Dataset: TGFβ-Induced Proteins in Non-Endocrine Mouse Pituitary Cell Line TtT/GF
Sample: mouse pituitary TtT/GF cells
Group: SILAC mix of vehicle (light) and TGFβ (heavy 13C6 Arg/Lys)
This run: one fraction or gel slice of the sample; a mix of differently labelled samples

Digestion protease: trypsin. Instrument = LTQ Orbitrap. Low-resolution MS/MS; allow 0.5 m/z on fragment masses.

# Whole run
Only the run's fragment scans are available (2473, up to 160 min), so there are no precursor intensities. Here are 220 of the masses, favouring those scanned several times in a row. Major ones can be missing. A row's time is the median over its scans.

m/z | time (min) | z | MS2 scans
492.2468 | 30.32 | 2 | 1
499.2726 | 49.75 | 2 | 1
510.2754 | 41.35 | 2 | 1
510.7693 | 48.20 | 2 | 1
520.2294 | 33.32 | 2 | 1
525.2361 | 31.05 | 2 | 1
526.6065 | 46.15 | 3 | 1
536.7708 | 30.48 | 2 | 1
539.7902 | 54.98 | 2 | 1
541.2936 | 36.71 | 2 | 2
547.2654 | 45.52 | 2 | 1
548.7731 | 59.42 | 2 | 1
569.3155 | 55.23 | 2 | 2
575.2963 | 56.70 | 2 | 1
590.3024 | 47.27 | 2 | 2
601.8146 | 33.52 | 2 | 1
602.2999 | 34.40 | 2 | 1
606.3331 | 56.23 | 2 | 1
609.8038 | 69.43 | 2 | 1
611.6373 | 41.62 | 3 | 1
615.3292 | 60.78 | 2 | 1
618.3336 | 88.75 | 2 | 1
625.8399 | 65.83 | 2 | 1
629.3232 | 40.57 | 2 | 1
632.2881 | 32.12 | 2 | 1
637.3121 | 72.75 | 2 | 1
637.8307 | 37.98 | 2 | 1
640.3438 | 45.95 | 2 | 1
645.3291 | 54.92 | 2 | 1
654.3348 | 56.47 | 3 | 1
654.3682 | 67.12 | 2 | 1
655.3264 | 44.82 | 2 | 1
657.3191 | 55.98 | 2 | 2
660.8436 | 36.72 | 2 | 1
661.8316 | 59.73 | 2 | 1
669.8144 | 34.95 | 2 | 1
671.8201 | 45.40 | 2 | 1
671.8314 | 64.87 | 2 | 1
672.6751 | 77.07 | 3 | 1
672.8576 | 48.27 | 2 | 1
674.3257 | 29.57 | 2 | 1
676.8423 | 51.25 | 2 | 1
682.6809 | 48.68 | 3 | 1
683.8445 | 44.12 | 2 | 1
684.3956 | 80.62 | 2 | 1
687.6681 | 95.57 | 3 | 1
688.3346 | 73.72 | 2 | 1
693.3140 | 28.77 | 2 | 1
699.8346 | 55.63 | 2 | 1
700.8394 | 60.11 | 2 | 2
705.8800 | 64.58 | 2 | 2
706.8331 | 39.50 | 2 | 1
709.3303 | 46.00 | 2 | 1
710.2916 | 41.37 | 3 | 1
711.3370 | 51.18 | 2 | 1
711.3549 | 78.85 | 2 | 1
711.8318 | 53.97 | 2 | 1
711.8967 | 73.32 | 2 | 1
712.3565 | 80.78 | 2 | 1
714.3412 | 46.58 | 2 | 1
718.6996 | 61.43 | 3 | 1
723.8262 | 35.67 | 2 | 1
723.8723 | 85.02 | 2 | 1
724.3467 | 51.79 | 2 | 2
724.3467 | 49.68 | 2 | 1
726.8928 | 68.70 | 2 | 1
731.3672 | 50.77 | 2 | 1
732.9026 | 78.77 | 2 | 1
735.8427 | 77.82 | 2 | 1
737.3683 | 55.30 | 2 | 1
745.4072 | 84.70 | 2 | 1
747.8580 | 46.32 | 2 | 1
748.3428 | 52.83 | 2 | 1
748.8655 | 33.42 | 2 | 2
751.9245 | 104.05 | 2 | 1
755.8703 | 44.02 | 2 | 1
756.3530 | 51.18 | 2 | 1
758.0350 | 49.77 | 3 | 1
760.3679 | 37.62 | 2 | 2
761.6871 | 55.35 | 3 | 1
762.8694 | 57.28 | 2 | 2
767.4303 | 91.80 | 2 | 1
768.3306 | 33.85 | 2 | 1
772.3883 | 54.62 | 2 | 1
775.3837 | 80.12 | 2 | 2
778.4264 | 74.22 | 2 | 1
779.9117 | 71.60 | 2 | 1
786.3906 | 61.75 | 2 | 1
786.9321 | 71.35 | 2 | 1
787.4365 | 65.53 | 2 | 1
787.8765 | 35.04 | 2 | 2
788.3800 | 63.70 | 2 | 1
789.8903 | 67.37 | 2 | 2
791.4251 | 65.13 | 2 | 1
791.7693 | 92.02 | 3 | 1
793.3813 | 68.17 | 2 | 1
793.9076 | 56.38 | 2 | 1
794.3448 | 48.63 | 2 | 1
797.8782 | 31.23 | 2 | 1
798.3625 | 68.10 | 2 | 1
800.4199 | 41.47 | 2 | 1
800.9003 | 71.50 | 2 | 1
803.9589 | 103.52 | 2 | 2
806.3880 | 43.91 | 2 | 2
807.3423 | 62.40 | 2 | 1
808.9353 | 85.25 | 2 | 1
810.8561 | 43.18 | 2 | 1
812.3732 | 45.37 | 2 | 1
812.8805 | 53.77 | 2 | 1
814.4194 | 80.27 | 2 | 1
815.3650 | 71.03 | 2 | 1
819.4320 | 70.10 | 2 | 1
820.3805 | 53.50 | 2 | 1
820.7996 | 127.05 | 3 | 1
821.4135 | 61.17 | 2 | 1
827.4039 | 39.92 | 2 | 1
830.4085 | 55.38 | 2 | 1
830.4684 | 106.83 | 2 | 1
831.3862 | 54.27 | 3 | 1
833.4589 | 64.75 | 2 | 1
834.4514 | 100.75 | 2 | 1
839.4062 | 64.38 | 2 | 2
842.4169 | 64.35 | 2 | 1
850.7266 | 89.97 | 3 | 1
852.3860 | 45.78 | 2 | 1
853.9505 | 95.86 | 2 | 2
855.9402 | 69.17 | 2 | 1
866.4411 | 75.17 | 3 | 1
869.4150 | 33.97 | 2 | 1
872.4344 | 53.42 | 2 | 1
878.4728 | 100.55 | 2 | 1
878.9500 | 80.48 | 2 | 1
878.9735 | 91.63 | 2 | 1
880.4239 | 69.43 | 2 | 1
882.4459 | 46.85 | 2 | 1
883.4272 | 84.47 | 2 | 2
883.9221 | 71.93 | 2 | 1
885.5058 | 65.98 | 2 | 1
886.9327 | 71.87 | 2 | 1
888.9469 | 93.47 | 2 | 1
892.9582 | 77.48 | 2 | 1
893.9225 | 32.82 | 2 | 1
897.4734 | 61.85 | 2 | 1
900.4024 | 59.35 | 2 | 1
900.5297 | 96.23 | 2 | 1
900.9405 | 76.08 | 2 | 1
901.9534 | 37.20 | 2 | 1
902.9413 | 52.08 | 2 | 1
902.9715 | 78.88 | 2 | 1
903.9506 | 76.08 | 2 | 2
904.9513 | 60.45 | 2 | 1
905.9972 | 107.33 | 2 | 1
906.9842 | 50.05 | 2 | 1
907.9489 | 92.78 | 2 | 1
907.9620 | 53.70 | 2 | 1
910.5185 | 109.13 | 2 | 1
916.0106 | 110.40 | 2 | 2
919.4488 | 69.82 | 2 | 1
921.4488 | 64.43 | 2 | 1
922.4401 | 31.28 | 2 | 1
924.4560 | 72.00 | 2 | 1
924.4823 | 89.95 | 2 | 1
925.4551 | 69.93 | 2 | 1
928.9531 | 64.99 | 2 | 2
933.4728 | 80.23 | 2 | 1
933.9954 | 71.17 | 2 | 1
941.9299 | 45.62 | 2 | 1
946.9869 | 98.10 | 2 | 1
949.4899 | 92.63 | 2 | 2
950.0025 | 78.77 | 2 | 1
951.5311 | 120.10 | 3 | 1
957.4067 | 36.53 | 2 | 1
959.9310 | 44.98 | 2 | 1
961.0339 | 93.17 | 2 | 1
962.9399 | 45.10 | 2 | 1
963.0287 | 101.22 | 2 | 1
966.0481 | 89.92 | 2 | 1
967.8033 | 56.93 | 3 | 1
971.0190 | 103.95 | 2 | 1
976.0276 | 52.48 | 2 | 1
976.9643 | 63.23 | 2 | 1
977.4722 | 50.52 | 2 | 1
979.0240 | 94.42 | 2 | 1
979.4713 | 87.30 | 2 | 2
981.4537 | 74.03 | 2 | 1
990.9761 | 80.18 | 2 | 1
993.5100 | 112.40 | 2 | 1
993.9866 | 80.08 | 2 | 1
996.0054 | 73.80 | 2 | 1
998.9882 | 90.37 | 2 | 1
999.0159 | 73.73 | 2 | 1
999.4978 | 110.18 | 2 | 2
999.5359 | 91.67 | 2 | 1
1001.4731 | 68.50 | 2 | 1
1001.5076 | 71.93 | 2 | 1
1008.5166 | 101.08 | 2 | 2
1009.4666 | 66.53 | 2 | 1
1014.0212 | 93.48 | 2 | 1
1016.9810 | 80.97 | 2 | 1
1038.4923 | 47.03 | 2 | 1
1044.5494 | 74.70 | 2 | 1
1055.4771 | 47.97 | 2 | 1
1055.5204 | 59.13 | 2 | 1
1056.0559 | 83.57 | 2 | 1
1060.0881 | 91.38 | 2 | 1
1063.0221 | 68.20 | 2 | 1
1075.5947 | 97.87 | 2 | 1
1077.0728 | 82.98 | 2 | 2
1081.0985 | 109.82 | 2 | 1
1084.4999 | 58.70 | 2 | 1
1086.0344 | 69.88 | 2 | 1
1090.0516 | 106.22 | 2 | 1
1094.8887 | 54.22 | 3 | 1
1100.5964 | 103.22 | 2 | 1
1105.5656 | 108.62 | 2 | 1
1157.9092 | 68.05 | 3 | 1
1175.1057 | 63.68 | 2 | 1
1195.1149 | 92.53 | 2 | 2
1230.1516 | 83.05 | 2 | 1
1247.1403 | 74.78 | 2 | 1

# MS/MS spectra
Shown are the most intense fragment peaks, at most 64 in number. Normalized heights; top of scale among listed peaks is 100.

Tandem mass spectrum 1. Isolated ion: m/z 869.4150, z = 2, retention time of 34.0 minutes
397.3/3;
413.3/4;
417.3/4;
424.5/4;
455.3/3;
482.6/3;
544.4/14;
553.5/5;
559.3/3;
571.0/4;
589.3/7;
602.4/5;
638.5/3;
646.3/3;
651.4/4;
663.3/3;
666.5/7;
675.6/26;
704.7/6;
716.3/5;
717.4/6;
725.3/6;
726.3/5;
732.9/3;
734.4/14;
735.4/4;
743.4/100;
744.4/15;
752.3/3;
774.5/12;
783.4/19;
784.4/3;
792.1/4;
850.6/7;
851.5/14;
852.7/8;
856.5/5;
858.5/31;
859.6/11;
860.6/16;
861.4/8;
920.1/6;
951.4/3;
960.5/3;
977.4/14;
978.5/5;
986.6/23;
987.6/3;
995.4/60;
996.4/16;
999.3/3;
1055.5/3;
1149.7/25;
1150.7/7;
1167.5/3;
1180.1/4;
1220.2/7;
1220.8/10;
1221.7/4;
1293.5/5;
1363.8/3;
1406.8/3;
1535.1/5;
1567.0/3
Ions assigned:
y5	559.3
y6 +S	646.3
y7 +P	743.4
y8 +D	858.5
y9 +K	986.6
y10 +Y	1149.7
y11 +A	1220.8
y12(2+) +E	675.6
y13(2+) +D	732.9
y14(2+) +T	783.4
b6	589.3
b7 +Y	752.3
b9 +KD	995.4
b12 +PSN	1293.5
b13 +L	1406.8
y14-H2O(2+)	774.5
b7-H2O	734.4
b9-H2O	977.4
precursor-H2O(2+)	860.6
b7-H2O iso1	735.4
y7 iso1	744.4
y8 iso1	859.6
y9 iso1	987.6
b9 iso1	996.4
y10 iso1	1150.7
y11 iso1	1221.7
Proposed peptides: {"TATDEAYKDPSNLQGK": "99%"}
Source protein: Spectrin alpha chain, non-erythrocytic 1 (Sptan1, P16546)

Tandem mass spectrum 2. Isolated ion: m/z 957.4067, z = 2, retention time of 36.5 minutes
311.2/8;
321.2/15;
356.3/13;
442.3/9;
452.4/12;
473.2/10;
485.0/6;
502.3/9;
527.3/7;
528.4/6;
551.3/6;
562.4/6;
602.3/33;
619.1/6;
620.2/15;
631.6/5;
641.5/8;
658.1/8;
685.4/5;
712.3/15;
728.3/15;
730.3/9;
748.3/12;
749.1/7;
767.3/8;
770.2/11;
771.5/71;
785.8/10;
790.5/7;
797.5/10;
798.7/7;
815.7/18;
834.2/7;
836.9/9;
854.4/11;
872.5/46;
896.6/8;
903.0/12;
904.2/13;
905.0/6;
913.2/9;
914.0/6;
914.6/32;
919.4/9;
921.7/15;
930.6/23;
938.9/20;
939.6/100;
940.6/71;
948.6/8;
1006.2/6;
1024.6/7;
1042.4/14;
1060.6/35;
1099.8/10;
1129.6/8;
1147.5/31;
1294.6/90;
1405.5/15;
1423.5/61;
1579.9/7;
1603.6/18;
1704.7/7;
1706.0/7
Ions assigned:
y3 +TGK(+6)	311.2
y5 +TD	527.3
y6 +N	641.5
y7 +S	728.3
y8 +S	815.7
y9 +G	872.5
y11 +TS	1060.6
y12 +S	1147.5
y13 +F	1294.6
y14 +E	1423.5
y14(2+)	712.3
y16 +GV	1579.9
y16(2+)	790.5
y17(2+) +S	834.2
b6	620.2
b7 +F	767.3
b8 +S	854.4
b10 +TS	1042.4
b16	1603.6
b17 +T	1704.7
y8-H2O	797.5
y12-H2O	1129.6
b5-H2O	473.2
b6-H2O	602.3
b10-H2O	1024.6
precursor-H2O(2+)	948.6
Proposed peptides: {"SC(cam)SGVEFSTSGSSNTDTGK(+6)": "99%"}
Source protein: Non-selective voltage-gated ion channel VDAC2 (Vdac2, Q60930)

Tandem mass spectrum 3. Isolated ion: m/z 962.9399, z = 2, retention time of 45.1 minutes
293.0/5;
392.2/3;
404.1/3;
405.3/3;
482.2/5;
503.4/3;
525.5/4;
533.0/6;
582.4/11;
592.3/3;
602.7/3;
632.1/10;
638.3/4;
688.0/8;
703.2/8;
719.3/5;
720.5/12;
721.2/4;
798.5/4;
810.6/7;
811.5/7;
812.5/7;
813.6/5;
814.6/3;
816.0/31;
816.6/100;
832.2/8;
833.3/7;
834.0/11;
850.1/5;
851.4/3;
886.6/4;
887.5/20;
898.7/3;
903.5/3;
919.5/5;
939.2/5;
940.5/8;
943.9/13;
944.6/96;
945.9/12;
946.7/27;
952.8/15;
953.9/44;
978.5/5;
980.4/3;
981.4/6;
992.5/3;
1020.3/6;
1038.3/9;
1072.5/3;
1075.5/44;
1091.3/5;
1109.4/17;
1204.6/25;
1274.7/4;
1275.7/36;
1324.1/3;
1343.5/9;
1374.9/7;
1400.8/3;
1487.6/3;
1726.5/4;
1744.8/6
Ions assigned:
y5	525.5
y6 +G	582.4
y7 +H	719.3
y8 +P	816.6
y9 +A	887.5
y10 +G	944.6
y11 +M	1075.5
y12 +E	1204.6
y12(2+)	602.7
y13 +A	1275.7
y13(2+)	638.3
y14 +V	1374.9
y14(2+)	688.0
y16(2+) +YE	834.0
y17(2+) +E	898.7
b6	721.2
b8 +EM	981.4
b9 +G	1038.3
b10 +A	1109.4
b12 +PH	1343.5
b13 +G	1400.8
b14 +S	1487.6
b17 +ASV	1744.8
y8-H2O	798.5
b3-H2O	404.1
b5-H2O	632.1
b6-H2O	703.2
b7-H2O	832.2
b9-H2O	1020.3
b10-H2O	1091.3
precursor-H2O(2+)	953.9
Proposed peptides: {"EEYEVAEMGAPHGSASVR(+6)": "99%"}
Source protein: Interferon-induced transmembrane protein 3 (Ifitm3, Q9CQW9)

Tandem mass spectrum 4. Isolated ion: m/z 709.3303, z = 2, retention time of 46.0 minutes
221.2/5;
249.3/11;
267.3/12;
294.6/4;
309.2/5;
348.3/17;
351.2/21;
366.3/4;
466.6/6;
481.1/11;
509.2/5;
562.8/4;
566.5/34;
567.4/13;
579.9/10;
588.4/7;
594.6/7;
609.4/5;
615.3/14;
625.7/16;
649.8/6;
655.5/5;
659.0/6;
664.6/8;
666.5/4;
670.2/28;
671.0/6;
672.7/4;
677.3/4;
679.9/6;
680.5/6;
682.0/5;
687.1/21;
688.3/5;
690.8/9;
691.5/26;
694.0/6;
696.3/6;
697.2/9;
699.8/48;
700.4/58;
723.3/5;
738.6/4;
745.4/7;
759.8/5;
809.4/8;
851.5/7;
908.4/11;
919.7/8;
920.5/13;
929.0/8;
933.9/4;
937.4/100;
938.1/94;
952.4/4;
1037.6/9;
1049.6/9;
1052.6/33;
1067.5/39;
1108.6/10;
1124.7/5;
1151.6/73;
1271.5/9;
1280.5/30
Ions assigned:
y3 +GFK	351.2
y6 +LTD	680.5
y7 +E	809.4
y8 +Q	937.4
y9 +D	1052.6
y10 +V	1151.6
y11 +E	1280.5
b2 +HE	267.3
b3 +V	366.3
b4 +D	481.1
b5 +Q	609.4
b7 +EL	851.5
b8 +T	952.4
b9 +D	1067.5
b10 +G	1124.7
b11 +F	1271.5
y8-NH3	920.5
b2-H2O	249.3
b3-H2O	348.3
b9-H2O	1049.6
precursor-H2O(2+)	700.4
Proposed peptides: {"HEVDQELTDGFK": "99%"}
Source protein: Torsin-1A-interacting protein 1 (Tor1aip1, Q921T2)

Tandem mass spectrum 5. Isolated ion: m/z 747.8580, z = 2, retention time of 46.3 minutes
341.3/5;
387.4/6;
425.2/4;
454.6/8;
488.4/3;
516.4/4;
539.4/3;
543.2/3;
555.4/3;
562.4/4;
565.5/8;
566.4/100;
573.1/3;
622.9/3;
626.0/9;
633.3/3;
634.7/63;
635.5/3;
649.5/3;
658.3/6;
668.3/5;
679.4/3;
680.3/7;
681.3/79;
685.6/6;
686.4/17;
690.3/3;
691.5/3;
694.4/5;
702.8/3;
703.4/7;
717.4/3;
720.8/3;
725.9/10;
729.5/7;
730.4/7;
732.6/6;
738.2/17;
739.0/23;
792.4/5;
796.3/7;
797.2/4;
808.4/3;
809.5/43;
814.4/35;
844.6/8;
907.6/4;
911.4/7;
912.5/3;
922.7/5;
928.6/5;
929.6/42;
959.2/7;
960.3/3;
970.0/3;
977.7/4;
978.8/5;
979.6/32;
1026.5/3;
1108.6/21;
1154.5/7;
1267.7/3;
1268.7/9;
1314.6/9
Ions assigned:
y2 +C(cam)R(+6)	341.3
y4 +PQ	566.4
y5 +D	681.3
y6 +Q	809.5
y8 +GL	979.6
y9 +E	1108.6
y10 +C(cam)	1268.7
y10(2+)	634.7
y11(2+) +L	691.5
b3 +LLC(cam)	387.4
b4 +E	516.4
b6 +GL	686.4
b7 +Q	814.4
b8 +D	929.6
b9 +P	1026.5
b10 +Q	1154.5
b11 +C(cam)	1314.6
y6-NH3	792.4
y10-H2O(2+)	626.0
b5-H2O	555.4
b8-H2O	911.4
a4	488.4
precursor-H2O(2+)	739.0
Proposed peptides: {"LLC(cam)EGLQDPQC(cam)R(+6)": "99%"}
Source protein: Ribonuclease inhibitor (Rnh1, Q91VI7)

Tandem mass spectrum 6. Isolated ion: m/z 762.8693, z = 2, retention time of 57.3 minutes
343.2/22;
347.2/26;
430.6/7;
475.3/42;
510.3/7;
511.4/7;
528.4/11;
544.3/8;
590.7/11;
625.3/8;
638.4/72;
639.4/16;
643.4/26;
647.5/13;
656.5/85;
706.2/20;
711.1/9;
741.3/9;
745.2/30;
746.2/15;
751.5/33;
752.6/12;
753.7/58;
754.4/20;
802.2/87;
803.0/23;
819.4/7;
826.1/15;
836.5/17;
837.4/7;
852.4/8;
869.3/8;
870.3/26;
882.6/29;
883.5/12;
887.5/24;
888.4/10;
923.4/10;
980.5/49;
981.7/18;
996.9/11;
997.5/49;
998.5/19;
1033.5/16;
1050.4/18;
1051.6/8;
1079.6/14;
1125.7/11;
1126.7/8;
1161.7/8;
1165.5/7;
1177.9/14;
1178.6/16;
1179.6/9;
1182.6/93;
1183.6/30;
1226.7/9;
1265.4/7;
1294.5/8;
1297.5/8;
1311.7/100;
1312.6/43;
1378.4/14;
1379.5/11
Ions assigned:
y3 +SLK	347.2
y4 +Q	475.3
y5 +Y	638.4
y6 +L	751.5
y7 +M	882.6
y8 +D	997.5
y9 +Q	1125.7
y10 +G	1182.6
y11 +E	1311.7
y11(2+)	656.5
b3 +NVE	343.2
b5 +GQ	528.4
b6 +D	643.4
b8 +ML	887.5
b9 +Y	1050.4
b10 +Q	1178.6
b11 +S	1265.4
y10-NH3	1165.5
y11-H2O(2+)	647.5
b5-H2O	510.3
b5-NH3	511.4
b6-H2O	625.3
b8-NH3	870.3
b9-NH3	1033.5
b10-NH3	1161.7
precursor-H2O(2+)	753.7
y5 iso1	639.4
y6 iso1	752.6
y7 iso1	883.5
b8 iso1	888.4
y8 iso1	998.5
b9 iso1	1051.6
y9 iso1	1126.7
b10 iso1	1179.6
y10 iso1	1183.6
y11 iso1	1312.6
Proposed peptides: {"NVEGQDMLYQSLK": "99%"}
Source protein: AP-2 complex subunit beta (Ap2b1, Q9DBG3) (or a close relative)

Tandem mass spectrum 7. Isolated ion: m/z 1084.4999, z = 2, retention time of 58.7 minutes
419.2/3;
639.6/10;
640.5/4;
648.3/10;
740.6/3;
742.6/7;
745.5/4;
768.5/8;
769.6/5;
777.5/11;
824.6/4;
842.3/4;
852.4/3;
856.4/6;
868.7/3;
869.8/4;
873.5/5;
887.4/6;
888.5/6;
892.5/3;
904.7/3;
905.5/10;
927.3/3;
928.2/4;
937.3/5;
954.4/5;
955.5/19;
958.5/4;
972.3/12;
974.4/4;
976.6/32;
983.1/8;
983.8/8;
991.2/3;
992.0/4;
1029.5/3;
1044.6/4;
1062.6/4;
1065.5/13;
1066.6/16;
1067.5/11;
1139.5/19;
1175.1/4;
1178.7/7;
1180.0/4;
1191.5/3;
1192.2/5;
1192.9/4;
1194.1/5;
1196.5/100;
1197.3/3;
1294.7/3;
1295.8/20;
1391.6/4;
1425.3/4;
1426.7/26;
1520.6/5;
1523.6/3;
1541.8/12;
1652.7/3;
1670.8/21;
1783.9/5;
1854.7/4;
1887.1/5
Ions assigned:
y3 +HEK(+6)	419.2
y5 +TQ	648.3
y6 +E	777.5
y7 +Q	905.5
y8 +A	976.6
y9 +Y	1139.5
y10 +G	1196.5
y11 +V	1295.8
y12 +M	1426.7
y13 +D	1541.8
y14 +E	1670.8
y15 +I	1783.9
y15(2+)	892.5
y16(2+) +A	928.2
y17(2+) +Q	992.0
b7	742.6
b8 +M	873.5
b9 +V	972.3
b10 +G	1029.5
b13 +YAQ	1391.6
b14 +E	1520.6
y7-H2O	887.4
y8-H2O	958.5
y10-H2O	1178.7
y11-H2O(2+)	639.6
y13-H2O	1523.6
y14-H2O	1652.7
y17-H2O(2+)	983.1
b8-NH3	856.4
b9-H2O	954.4
b9-NH3	955.5
y10 iso1	1197.3
Proposed peptides: {"NAQAIEDMVGYAQETQHEK(+6)": "99%"}
Source protein: 26S proteasome non-ATPase regulatory subunit 1 (Psmd1, Q3TXS7)

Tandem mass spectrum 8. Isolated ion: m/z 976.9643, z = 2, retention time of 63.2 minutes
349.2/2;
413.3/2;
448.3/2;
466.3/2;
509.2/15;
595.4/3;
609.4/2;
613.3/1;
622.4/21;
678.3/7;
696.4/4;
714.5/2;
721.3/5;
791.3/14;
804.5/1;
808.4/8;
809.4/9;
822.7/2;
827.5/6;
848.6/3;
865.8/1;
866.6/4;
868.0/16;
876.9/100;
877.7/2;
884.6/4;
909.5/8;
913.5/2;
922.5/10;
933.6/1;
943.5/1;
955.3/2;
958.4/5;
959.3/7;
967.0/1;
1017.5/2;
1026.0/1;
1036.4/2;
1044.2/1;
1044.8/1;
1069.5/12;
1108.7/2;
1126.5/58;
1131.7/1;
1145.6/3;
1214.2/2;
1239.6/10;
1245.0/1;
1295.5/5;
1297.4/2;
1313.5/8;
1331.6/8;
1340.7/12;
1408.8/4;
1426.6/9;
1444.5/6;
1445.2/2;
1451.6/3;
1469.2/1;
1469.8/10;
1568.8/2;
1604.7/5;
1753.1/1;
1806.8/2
Ions assigned:
y3 +SDK	349.2
y4 +C(cam)	509.2
y5 +I	622.4
y6 +V	721.3
y7 +S	808.4
y8 +T	909.5
y9 +C(cam)	1069.5
y10 +G	1126.5
y11 +L	1239.6
y12 +T	1340.7
y13 +E	1469.8
y14 +V	1568.8
y16(2+) +PS	876.9
b8	827.5
b9 +G	884.6
b11 +C(cam)T	1145.6
b13 +SV	1331.6
b15 +IC(cam)	1604.7
b17 +SD	1806.8
y7-NH3	791.3
y13-H2O	1451.6
y16-H2O(2+)	868.0
b5-H2O	466.3
b6-H2O	595.4
b7-H2O	696.4
b8-H2O	809.4
b9-H2O	866.6
b14-H2O	1426.6
Proposed peptides: {"SLPSVETLGC(cam)TSVIC(cam)SDK": "99%"}
Source protein: Sarcoplasmic/endoplasmic reticulum calcium ATPase 2 (Atp2a2, O55143) (or a close relative)

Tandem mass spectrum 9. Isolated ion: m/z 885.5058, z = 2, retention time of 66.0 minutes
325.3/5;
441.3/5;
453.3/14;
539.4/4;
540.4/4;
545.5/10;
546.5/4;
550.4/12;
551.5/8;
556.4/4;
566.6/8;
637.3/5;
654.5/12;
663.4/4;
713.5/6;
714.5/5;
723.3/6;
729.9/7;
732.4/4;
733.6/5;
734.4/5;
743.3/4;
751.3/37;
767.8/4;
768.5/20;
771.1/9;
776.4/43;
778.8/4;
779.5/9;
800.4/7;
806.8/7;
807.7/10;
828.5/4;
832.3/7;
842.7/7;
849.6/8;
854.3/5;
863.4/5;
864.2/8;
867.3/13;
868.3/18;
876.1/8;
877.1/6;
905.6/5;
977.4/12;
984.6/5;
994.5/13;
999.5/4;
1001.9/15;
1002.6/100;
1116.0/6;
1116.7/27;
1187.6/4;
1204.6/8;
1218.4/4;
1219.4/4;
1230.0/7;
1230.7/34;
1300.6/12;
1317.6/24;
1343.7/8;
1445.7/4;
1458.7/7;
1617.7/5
Ions assigned:
y3 +TAK(+6)	325.3
y4 +Q	453.3
y5 +I	566.6
y7 +PL	776.4
y8 +E	905.6
y9 +P	1002.6
y10 +N	1116.7
y11 +N	1230.7
y12 +I	1343.7
y13(2+) +D	729.9
y14(2+) +V	779.5
b6	654.5
b7 +N	768.5
b9 +PE	994.5
b11 +PL	1204.6
b12 +I	1317.6
b13 +Q	1445.7
b15 +TA	1617.7
y9-H2O	984.6
b6-NH3	637.3
b7-NH3	751.3
b9-NH3	977.4
b11-NH3	1187.6
b12-NH3	1300.6
Proposed peptides: {"VLVDINNPEPLIQTAK(+6)": "99%"}
Source protein: T-complex protein 1 subunit epsilon (Cct5, P80316)

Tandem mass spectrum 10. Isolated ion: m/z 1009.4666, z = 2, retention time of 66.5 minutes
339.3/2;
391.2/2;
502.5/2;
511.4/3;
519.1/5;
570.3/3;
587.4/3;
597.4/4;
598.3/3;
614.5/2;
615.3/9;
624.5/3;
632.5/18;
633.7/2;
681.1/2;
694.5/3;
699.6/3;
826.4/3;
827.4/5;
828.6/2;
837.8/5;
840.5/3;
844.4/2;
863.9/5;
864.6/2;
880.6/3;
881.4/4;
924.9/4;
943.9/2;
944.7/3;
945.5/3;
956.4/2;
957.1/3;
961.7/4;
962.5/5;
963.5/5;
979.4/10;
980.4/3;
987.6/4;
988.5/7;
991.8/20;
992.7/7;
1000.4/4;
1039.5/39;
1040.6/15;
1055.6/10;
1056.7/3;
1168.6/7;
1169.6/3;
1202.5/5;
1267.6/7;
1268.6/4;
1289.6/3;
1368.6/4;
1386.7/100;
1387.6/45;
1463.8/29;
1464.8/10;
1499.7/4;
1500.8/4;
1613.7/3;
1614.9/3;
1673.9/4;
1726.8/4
Ions assigned:
y4	597.4
y6 +TE	827.4
y8 +PD	1039.5
y9 +Y	1202.5
y10 +S	1289.6
y11 +P	1386.7
y12 +L	1499.7
y13 +N	1613.7
y14 +L	1726.8
y14(2+)	863.9
b4	519.1
b5 +L	632.5
b8 +PSY	979.4
y11-H2O	1368.6
b5-H2O	614.5
b5-NH3	615.3
b8-NH3	962.5
b8 iso1	980.4
y8 iso1	1040.6
y11 iso1	1387.6
y12 iso1	1500.8
y13 iso1	1614.9
Proposed peptides: {"YQLNLPSYPDTEC(cam)VYR": "99%"}
Source protein: NAD(P)H-hydrate epimerase (Naxe, Q8K4Z3)

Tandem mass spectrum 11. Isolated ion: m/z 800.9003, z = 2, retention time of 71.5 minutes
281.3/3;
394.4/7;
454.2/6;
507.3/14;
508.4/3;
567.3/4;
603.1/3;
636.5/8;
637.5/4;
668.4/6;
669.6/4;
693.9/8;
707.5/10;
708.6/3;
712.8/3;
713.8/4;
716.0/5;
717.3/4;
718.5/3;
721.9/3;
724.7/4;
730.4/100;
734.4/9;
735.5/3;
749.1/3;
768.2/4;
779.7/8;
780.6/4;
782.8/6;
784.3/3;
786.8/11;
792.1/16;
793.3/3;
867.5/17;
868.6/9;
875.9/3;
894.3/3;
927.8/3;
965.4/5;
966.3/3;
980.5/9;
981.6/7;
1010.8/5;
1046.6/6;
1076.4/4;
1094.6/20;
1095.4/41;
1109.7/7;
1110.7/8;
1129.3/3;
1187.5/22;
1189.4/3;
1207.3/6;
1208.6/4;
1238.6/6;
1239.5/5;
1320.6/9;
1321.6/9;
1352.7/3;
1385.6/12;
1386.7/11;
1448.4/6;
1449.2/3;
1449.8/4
Ions assigned:
y2 +QK(+6)	281.3
y3 +L	394.4
y4 +L	507.3
y5 +E	636.5
y6 +A	707.5
y7 +C(cam)	867.5
y8 +L	980.5
y9 +E	1109.7
y10 +E	1238.6
y11 +F	1385.6
b6	734.4
b7 +C(cam)	894.3
b8 +A	965.4
b9 +E	1094.6
b11 +LL	1320.6
b6-NH3	717.3
b9-H2O	1076.4
precursor-H2O(2+)	792.1
y4 iso1	508.4
y5 iso1	637.5
y6 iso1	708.6
b6 iso1	735.5
y7 iso1	868.6
b8 iso1	966.3
y8 iso1	981.6
y10 iso1	1239.5
y11 iso1	1386.7
Proposed peptides: {"SQFEELC(cam)AELLQK(+6)": "99%"}
Source protein: Heat shock protein 105 kDa (Hsph1, Q61699)

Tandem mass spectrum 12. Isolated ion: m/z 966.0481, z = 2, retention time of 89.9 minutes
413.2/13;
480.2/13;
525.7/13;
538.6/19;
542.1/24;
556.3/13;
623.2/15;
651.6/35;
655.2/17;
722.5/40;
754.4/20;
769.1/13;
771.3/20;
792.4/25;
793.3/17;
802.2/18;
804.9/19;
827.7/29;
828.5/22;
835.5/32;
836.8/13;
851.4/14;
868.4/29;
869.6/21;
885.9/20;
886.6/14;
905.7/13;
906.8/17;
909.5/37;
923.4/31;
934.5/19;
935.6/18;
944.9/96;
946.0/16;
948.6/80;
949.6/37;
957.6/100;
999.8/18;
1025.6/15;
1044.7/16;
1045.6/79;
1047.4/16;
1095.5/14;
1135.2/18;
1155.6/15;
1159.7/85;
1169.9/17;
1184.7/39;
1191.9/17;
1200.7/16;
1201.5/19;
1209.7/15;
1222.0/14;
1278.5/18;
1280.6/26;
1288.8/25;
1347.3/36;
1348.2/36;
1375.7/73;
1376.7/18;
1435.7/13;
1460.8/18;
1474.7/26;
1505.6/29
Ions assigned:
y7	651.6
y8 +A	722.5
y9 +L	835.5
y10 +L	948.6
y11 +P	1045.6
y12 +N	1159.7
y13 +E	1288.8
y14 +S	1375.7
y15 +V	1474.7
y18(2+) +VML	909.5
b5	556.3
b8 +SEN	886.6
b11 +PLL	1209.7
b12 +A	1280.6
b7-H2O	754.4
b8-H2O	868.4
y10 iso1	949.6
y14 iso1	1376.7
Proposed peptides: {"IVMLVSENPLLADAAALGK(+6)": "99%"}
Source protein: Ankyrin repeat and MYND domain-containing protein 2 (Ankmy2, Q3TPE9)

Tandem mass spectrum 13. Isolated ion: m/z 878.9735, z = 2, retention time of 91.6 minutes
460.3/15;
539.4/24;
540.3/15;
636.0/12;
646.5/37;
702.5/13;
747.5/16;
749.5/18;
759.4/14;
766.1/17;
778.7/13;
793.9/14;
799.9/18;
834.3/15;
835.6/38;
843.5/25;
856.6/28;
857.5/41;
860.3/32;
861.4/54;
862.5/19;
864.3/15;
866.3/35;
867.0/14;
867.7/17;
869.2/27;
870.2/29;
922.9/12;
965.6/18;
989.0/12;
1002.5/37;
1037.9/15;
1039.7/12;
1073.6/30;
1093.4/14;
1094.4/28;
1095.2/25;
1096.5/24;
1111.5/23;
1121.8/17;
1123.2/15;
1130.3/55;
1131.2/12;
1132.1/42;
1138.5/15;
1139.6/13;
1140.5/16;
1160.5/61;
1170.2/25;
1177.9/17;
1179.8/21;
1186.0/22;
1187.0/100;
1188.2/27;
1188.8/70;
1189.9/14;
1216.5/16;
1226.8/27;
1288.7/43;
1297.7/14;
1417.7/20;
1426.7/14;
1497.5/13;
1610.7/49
Ions assigned:
y4	460.3
y5 +W	646.5
y6 +I	759.4
y8 +NE	1002.5
y9 +A	1073.6
y10 +S	1160.5
y11 +Q	1288.7
y12 +E	1417.7
y13(2+) +L	766.1
b10	1111.5
b11 +W	1297.7
b12 +E	1426.7
b14 +AI	1610.7
precursor-H2O(2+)	870.2
Proposed peptides: {"LLLEQSANEIWEAIK": "99%"}
Source protein: Ubiquitin-like modifier-activating enzyme ATG7 (Atg7, Q9D906)

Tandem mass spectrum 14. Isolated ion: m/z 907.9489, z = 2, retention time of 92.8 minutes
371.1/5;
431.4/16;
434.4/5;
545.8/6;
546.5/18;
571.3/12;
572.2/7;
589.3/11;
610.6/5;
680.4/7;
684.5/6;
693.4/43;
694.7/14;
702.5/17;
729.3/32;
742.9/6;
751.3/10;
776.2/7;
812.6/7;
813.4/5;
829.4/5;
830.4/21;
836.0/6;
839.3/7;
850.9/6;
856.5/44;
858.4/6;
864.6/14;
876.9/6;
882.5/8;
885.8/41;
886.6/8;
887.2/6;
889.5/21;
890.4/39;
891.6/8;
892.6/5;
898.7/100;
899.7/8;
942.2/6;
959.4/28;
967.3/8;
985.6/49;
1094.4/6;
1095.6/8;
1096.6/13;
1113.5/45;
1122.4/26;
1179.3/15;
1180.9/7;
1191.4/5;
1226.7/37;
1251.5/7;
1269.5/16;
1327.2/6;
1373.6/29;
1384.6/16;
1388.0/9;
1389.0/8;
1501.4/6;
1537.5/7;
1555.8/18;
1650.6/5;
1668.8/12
Ions assigned:
y4	431.4
y5 +D	546.5
y6 +F	693.4
y7 +Y	856.5
y8 +E	985.6
y9 +Q	1113.5
y10 +L	1226.7
y11 +F	1373.6
y12(2+) +Q	751.3
b5	589.3
b6 +L	702.5
b7 +Q	830.4
b8 +E	959.4
b9 +Y	1122.4
b10 +F	1269.5
b11 +D	1384.6
b13 +GN	1555.8
b14 +L	1668.8
y7-NH3	839.3
y9-H2O	1095.6
y9-NH3	1096.6
b5-H2O	571.3
b6-H2O	684.5
b7-H2O	812.6
precursor-H2O(2+)	898.7
Proposed peptides: {"ALEQFLQEYFDGNLK": "99%"}
Source protein: Protein disulfide-isomerase A3 (Pdia3, P27773)

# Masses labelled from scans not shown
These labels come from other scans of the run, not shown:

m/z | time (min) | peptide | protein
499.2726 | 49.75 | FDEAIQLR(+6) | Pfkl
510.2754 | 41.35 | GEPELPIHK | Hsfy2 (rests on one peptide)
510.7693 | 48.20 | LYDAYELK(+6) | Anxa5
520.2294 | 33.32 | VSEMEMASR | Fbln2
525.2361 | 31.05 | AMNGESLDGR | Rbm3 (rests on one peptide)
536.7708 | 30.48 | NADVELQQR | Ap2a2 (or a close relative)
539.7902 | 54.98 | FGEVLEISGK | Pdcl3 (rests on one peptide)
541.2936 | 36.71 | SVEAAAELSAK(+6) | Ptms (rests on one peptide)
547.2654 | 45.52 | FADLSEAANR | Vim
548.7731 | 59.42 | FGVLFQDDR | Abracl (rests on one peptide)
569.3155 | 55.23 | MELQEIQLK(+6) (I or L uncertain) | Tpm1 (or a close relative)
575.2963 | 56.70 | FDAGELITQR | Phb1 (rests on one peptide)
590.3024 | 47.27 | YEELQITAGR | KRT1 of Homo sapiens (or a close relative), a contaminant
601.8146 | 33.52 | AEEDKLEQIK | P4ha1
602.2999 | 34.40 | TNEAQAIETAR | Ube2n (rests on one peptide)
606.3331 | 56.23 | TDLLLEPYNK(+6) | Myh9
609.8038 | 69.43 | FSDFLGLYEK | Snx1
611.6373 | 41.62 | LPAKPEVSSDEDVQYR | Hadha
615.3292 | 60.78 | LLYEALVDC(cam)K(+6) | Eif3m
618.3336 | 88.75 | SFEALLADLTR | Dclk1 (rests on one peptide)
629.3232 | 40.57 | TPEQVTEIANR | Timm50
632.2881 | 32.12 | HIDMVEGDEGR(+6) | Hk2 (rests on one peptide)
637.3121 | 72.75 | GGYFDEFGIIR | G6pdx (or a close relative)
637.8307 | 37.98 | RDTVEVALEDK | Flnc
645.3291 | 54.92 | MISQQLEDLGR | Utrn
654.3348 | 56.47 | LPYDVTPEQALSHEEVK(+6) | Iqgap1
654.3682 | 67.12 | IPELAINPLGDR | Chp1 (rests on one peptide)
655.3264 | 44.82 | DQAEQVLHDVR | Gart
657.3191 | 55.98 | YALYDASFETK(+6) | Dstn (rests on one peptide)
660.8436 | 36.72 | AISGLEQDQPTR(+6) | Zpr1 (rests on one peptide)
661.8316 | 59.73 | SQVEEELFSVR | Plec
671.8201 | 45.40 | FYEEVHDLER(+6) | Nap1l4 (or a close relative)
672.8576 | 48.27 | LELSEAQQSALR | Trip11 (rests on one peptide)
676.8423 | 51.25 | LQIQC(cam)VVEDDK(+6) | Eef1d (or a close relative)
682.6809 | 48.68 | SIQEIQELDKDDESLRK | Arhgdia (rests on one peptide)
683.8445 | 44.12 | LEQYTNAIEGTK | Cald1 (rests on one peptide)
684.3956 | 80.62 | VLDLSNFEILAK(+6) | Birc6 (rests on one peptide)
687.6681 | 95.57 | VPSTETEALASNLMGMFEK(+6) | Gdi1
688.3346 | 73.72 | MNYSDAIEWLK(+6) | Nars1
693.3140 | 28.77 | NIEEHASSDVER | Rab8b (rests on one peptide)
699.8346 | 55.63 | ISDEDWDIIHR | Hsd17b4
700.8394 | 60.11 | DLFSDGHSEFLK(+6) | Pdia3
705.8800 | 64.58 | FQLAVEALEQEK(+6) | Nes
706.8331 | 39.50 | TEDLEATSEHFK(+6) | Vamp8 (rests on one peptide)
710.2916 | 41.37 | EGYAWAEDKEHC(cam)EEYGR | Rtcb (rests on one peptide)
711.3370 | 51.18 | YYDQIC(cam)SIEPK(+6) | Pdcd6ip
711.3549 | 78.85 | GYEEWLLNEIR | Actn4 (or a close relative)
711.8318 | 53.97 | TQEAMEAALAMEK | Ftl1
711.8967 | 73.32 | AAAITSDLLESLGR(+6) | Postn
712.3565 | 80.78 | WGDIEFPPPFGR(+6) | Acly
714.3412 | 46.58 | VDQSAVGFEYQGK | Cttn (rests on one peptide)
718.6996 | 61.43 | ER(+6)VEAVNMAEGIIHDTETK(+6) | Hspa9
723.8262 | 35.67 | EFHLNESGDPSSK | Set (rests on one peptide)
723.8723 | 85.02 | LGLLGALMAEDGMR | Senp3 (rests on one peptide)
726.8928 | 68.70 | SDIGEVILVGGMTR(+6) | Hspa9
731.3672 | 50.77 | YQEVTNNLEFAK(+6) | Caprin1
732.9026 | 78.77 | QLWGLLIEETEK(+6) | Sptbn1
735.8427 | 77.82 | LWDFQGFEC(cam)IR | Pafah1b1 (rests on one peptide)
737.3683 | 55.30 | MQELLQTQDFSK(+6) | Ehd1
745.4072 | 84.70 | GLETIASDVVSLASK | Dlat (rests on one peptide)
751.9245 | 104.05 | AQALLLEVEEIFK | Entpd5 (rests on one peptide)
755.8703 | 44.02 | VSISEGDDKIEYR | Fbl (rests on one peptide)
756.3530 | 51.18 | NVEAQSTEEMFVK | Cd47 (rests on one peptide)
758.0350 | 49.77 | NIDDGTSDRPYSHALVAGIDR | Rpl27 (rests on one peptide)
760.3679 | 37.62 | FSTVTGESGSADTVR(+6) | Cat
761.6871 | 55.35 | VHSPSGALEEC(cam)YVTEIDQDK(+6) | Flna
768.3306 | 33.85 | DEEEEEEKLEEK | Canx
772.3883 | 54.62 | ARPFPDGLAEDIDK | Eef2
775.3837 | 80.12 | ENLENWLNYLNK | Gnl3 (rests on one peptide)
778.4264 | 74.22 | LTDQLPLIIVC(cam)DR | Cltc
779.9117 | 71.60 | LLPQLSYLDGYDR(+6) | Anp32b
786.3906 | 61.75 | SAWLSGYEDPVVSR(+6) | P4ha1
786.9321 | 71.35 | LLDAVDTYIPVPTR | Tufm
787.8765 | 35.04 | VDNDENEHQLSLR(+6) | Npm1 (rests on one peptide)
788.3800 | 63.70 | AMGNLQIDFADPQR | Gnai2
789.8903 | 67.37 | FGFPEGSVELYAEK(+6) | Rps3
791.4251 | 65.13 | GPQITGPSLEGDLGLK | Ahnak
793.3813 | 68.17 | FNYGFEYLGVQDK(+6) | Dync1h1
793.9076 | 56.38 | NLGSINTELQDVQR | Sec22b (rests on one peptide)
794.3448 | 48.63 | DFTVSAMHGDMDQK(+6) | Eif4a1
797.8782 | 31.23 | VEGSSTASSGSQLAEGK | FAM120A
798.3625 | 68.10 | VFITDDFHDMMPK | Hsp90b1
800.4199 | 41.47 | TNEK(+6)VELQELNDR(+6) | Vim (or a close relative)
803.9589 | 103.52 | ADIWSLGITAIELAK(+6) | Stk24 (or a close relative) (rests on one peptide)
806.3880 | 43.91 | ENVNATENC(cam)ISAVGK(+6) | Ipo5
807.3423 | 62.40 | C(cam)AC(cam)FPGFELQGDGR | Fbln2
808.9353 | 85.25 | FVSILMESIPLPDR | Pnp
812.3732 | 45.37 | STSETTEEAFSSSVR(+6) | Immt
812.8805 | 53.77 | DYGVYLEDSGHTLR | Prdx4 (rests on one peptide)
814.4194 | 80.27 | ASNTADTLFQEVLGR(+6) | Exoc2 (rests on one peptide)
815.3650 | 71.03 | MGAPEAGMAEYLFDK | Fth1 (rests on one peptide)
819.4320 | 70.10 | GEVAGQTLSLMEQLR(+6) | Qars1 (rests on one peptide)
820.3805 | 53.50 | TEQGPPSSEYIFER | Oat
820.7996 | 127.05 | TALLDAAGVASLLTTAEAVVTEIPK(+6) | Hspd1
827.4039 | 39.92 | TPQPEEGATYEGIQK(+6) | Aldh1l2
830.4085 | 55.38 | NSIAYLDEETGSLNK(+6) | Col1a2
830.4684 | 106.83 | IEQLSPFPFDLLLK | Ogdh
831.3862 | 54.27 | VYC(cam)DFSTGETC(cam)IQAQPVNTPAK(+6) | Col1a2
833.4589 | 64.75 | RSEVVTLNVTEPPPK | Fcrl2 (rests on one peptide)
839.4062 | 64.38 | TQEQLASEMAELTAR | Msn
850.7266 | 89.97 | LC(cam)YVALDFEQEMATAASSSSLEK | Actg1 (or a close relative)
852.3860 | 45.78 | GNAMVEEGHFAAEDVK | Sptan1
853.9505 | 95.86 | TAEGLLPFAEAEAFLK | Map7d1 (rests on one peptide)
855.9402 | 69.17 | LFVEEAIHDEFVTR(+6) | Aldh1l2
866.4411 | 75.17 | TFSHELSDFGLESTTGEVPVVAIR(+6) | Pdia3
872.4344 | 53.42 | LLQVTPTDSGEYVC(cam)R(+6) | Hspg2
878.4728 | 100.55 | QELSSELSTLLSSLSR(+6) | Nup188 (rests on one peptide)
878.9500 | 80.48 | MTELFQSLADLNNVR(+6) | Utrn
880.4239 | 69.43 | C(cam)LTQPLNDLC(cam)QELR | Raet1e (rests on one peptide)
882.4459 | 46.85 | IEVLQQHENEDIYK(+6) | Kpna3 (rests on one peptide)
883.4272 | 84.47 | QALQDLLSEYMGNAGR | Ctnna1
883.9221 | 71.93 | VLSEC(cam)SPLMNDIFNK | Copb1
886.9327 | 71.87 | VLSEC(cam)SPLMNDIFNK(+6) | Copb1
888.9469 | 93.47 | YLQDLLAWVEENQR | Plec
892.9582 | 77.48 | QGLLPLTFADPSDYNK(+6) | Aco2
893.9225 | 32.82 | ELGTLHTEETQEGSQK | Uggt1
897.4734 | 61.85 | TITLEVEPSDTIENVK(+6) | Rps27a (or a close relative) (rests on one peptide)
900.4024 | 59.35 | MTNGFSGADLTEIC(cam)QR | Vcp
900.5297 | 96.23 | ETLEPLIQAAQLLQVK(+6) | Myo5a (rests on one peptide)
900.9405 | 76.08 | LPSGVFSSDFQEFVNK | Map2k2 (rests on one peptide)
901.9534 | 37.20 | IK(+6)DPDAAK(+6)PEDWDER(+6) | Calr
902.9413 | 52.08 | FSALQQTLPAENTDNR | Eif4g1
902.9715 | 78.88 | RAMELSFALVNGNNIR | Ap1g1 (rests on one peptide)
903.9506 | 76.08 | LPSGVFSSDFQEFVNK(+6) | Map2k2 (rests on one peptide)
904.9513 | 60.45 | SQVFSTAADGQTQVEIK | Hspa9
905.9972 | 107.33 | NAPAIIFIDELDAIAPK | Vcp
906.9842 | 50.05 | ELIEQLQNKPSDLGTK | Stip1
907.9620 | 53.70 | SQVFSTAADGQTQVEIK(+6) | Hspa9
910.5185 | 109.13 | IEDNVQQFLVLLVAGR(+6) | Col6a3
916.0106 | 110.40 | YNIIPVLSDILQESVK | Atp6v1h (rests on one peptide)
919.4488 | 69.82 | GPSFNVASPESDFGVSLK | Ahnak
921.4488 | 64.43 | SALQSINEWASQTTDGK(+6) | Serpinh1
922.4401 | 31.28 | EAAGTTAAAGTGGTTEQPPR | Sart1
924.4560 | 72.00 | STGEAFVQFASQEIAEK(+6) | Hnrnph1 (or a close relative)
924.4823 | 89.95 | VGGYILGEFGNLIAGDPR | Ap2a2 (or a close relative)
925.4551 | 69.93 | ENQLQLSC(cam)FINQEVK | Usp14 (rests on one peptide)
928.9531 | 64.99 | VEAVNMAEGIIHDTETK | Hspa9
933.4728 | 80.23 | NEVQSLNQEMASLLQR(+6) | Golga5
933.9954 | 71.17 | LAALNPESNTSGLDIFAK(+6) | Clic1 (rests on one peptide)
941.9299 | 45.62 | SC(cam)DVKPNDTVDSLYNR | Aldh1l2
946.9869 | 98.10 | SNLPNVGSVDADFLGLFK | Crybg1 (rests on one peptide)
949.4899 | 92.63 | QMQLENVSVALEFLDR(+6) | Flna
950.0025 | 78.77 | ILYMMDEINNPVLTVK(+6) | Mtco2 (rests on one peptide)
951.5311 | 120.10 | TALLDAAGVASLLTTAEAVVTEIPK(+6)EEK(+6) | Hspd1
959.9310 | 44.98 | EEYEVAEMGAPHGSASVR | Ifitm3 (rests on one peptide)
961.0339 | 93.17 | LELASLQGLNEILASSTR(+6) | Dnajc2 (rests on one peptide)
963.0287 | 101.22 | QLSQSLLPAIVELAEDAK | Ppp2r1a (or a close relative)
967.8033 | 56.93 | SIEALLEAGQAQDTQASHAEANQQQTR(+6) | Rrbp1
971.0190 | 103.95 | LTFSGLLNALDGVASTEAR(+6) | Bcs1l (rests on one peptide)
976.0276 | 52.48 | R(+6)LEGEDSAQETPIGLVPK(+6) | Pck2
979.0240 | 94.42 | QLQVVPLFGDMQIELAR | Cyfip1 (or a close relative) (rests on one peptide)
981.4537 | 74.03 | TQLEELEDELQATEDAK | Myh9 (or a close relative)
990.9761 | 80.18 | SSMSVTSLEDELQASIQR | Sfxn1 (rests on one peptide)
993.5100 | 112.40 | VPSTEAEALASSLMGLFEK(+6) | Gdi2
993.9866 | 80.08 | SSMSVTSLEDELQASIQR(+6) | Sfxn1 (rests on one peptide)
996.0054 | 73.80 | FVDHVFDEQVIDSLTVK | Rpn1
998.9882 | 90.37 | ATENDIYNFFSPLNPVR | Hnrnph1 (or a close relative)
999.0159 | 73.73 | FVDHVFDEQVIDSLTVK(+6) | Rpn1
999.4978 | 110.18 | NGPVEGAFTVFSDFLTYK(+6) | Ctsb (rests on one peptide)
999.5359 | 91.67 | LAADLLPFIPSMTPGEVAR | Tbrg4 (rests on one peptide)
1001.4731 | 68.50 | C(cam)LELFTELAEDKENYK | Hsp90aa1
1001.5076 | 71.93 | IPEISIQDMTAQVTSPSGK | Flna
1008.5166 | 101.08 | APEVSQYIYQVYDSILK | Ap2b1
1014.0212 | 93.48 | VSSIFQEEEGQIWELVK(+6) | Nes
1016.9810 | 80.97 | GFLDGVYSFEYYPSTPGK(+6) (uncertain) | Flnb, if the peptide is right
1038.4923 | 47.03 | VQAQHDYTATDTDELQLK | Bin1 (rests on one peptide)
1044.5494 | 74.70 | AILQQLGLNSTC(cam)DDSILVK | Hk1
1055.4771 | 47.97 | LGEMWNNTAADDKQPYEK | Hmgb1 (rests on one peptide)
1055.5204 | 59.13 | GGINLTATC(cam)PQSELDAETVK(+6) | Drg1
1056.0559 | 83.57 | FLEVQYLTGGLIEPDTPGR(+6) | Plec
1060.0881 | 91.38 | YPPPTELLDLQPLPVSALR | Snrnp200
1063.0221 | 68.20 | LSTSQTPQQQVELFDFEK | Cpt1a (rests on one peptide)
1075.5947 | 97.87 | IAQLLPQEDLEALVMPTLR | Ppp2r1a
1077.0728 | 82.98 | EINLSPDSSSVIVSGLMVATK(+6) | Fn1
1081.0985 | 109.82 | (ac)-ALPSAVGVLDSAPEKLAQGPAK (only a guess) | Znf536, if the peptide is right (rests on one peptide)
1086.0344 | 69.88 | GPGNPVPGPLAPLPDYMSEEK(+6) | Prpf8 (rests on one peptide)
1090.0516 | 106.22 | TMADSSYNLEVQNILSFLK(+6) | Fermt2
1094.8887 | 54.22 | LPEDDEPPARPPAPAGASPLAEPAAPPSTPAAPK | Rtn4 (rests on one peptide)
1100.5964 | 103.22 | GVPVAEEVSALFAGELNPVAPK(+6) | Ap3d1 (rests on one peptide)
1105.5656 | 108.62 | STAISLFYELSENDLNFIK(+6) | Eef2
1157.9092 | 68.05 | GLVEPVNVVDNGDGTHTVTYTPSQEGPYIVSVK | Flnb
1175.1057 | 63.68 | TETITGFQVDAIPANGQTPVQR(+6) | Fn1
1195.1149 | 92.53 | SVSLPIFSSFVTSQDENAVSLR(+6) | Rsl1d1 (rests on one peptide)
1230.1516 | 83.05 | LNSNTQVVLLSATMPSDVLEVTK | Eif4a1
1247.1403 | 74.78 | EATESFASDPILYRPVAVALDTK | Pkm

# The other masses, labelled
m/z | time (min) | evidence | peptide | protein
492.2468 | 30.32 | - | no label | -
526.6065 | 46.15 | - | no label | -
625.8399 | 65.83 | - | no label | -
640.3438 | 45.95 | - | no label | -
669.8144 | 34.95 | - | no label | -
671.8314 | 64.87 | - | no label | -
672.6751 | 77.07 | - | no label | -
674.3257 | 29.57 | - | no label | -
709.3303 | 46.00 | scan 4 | HEVDQELTDGFK | Tor1aip1
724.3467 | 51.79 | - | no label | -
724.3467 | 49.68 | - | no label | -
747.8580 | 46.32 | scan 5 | LLC(cam)EGLQDPQC(cam)R(+6) | Rnh1
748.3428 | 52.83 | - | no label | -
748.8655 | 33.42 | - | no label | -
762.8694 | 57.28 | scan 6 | NVEGQDMLYQSLK | Ap2b1 (or a close relative)
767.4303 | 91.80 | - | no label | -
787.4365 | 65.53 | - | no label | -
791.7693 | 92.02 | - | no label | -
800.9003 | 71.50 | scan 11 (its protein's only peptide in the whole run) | SQFEELC(cam)AELLQK(+6) | Hsph1 (rests on one peptide)
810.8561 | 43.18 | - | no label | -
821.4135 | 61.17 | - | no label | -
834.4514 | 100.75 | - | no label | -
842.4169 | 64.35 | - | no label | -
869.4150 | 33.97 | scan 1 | TATDEAYKDPSNLQGK | Sptan1
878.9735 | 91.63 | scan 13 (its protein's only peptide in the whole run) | LLLEQSANEIWEAIK | Atg7 (rests on one peptide)
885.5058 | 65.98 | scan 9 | VLVDINNPEPLIQTAK(+6) | Cct5
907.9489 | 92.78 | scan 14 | ALEQFLQEYFDGNLK | Pdia3
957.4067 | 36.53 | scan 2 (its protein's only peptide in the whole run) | SC(cam)SGVEFSTSGSSNTDTGK(+6) | Vdac2 (rests on one peptide)
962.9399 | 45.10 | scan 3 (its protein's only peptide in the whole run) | EEYEVAEMGAPHGSASVR(+6) | Ifitm3 (rests on one peptide)
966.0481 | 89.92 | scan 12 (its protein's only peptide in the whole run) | IVMLVSENPLLADAAALGK(+6) | Ankmy2 (rests on one peptide)
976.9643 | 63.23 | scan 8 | SLPSVETLGC(cam)TSVIC(cam)SDK | Atp2a2 (or a close relative)
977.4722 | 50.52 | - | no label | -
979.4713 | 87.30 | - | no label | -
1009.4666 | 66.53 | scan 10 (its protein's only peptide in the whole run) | YQLNLPSYPDTEC(cam)VYR | Naxe (rests on one peptide)
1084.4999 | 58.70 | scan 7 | NAQAIEDMVGYAQETQHEK(+6) | Psmd1

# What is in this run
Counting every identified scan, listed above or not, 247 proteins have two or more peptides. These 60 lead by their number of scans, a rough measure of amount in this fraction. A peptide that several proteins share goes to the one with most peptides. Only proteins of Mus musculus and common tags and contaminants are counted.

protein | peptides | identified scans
Vimentin (Vim, P20152) | 10 | 83
Myosin-9 (Myh9, Q8VDD5) | 16 | 34
Plectin (Plec, Q9QXS1) | 19 | 31
AHNAK nucleoprotein (Ahnak, E9Q616) | 16 | 29
Nestin (Nes, Q6P5H2) | 14 | 25
Filamin-A (Flna, Q8BTM8) | 12 | 21
Actin, cytoplasmic 2 (Actg1, P63260) (or a close relative) | 4 | 20
Alpha-enolase (Eno1, P17182) | 3 | 18
Fibronectin (Fn1, P11276) | 8 | 17
Transitional endoplasmic reticulum ATPase (Vcp, Q01853) | 7 | 15
Stress-70 protein, mitochondrial (Hspa9, P38647) | 6 | 15
60 kDa heat shock protein, mitochondrial (Hspd1, P63038) | 5 | 15
Alpha-actinin-4 (Actn4, P57780) | 6 | 13
Spectrin beta chain, non-erythrocytic 1 (Sptbn1, Q62261) | 10 | 12
Elongation factor 2 (Eef2, P58252) | 7 | 12
Mitochondrial 10-formyltetrahydrofolate dehydrogenase (Aldh1l2, Q8K009) | 6 | 12
Serpin H1 (Serpinh1, P19324) | 6 | 12
Talin-1 (Tln1, P26039) | 9 | 11
Ras GTPase-activating-like protein IQGAP1 (Iqgap1, Q9JKF1) | 7 | 11
Fibulin-2 (Fbln2, P37889) | 6 | 11
Filamin-C (Flnc, Q8VHX6) | 6 | 10
Ribonuclease inhibitor (Rnh1, Q91VI7) | 6 | 10
Endoplasmic reticulum chaperone BiP (Hspa5, P20029) | 6 | 10
Collagen alpha-2(I) chain (Col1a2, Q01149) | 6 | 10
Protein disulfide-isomerase A3 (Pdia3, P27773) | 5 | 10
Pyruvate kinase PKM (Pkm, P52480) | 5 | 10
Annexin A5 (Anxa5, P48036) | 4 | 10
Heterogeneous nuclear ribonucleoprotein H (Hnrnph1, O35737) | 3 | 10
Filamin-B (Flnb, Q80X90) | 7 | 9
Aconitate hydratase, mitochondrial (Aco2, Q99KI0) | 6 | 9
Prolyl 4-hydroxylase subunit alpha-1 (P4ha1, Q60715) | 5 | 9
Rab GDP dissociation inhibitor beta (Gdi2, Q61598) | 5 | 9
Endoplasmin (Hsp90b1, P08113) | 4 | 9
Dolichyl-diphosphooligosaccharide--protein glycosyltransferase subunit 2 (Rpn2, Q9DBG6) | 3 | 9
Sarcoplasmic/endoplasmic reticulum calcium ATPase 2 (Atp2a2, O55143) | 6 | 8
Protein disulfide-isomerase (P4hb, P09103) | 5 | 8
Collagen alpha-3(VI) chain (Col6a3, E9PWQ3) | 5 | 8
Basement membrane-specific heparan sulfate proteoglycan core protein (Hspg2, E9PZ16) | 5 | 8
Trifunctional enzyme subunit alpha, mitochondrial (Hadha, Q8BMS1) | 4 | 8
Collagen alpha-1(I) chain (Col1a1, P11087) | 4 | 8
Annexin A2 (Anxa2, P07356) | 3 | 8
D-3-phosphoglycerate dehydrogenase (Phgdh, Q61753) | 5 | 7
AP-2 complex subunit alpha-2 (Ap2a2, P17427) | 4 | 7
Programmed cell death 6-interacting protein (Pdcd6ip, Q9WU78) | 4 | 7
ATP synthase F(1) complex catalytic subunit beta, mitochondrial (Atp5f1b, P56480) | 4 | 7
Importin-5 (Ipo5, Q8BKC5) | 3 | 7
Tubulin beta-5 chain (Tubb5, P99024) | 3 | 7
Heterogeneous nuclear ribonucleoproteins A2/B1 (Hnrnpa2b1, O88569) | 2 | 7
AP-2 complex subunit beta (Ap2b1, Q9DBG3) | 2 | 7
T-complex protein 1 subunit gamma (Cct3, P80318) | 4 | 6
Spliceosome RNA helicase Ddx39b (Ddx39b, Q9Z1N5) | 4 | 6
Probable ATP-dependent RNA helicase DDX5 (Ddx5, Q61656) | 4 | 6
Heterogeneous nuclear ribonucleoprotein K (Hnrnpk, P61979) | 4 | 6
Clathrin heavy chain 1 (Cltc, Q68FD5) | 4 | 6
Hexokinase-1 (Hk1, P17710) | 4 | 6
Heat shock protein HSP 90-alpha (Hsp90aa1, P07901) | 3 | 6
Catalase (Cat, P24270) | 3 | 6
Serine/threonine-protein phosphatase 2A 65 kDa regulatory subunit A alpha isoform (Ppp2r1a, Q76MZ3) | 3 | 6
Importin subunit beta-1 (Kpnb1, P70168) | 3 | 6
Trifunctional purine biosynthetic protein adenosine-3 (Gart, Q64737) | 3 | 6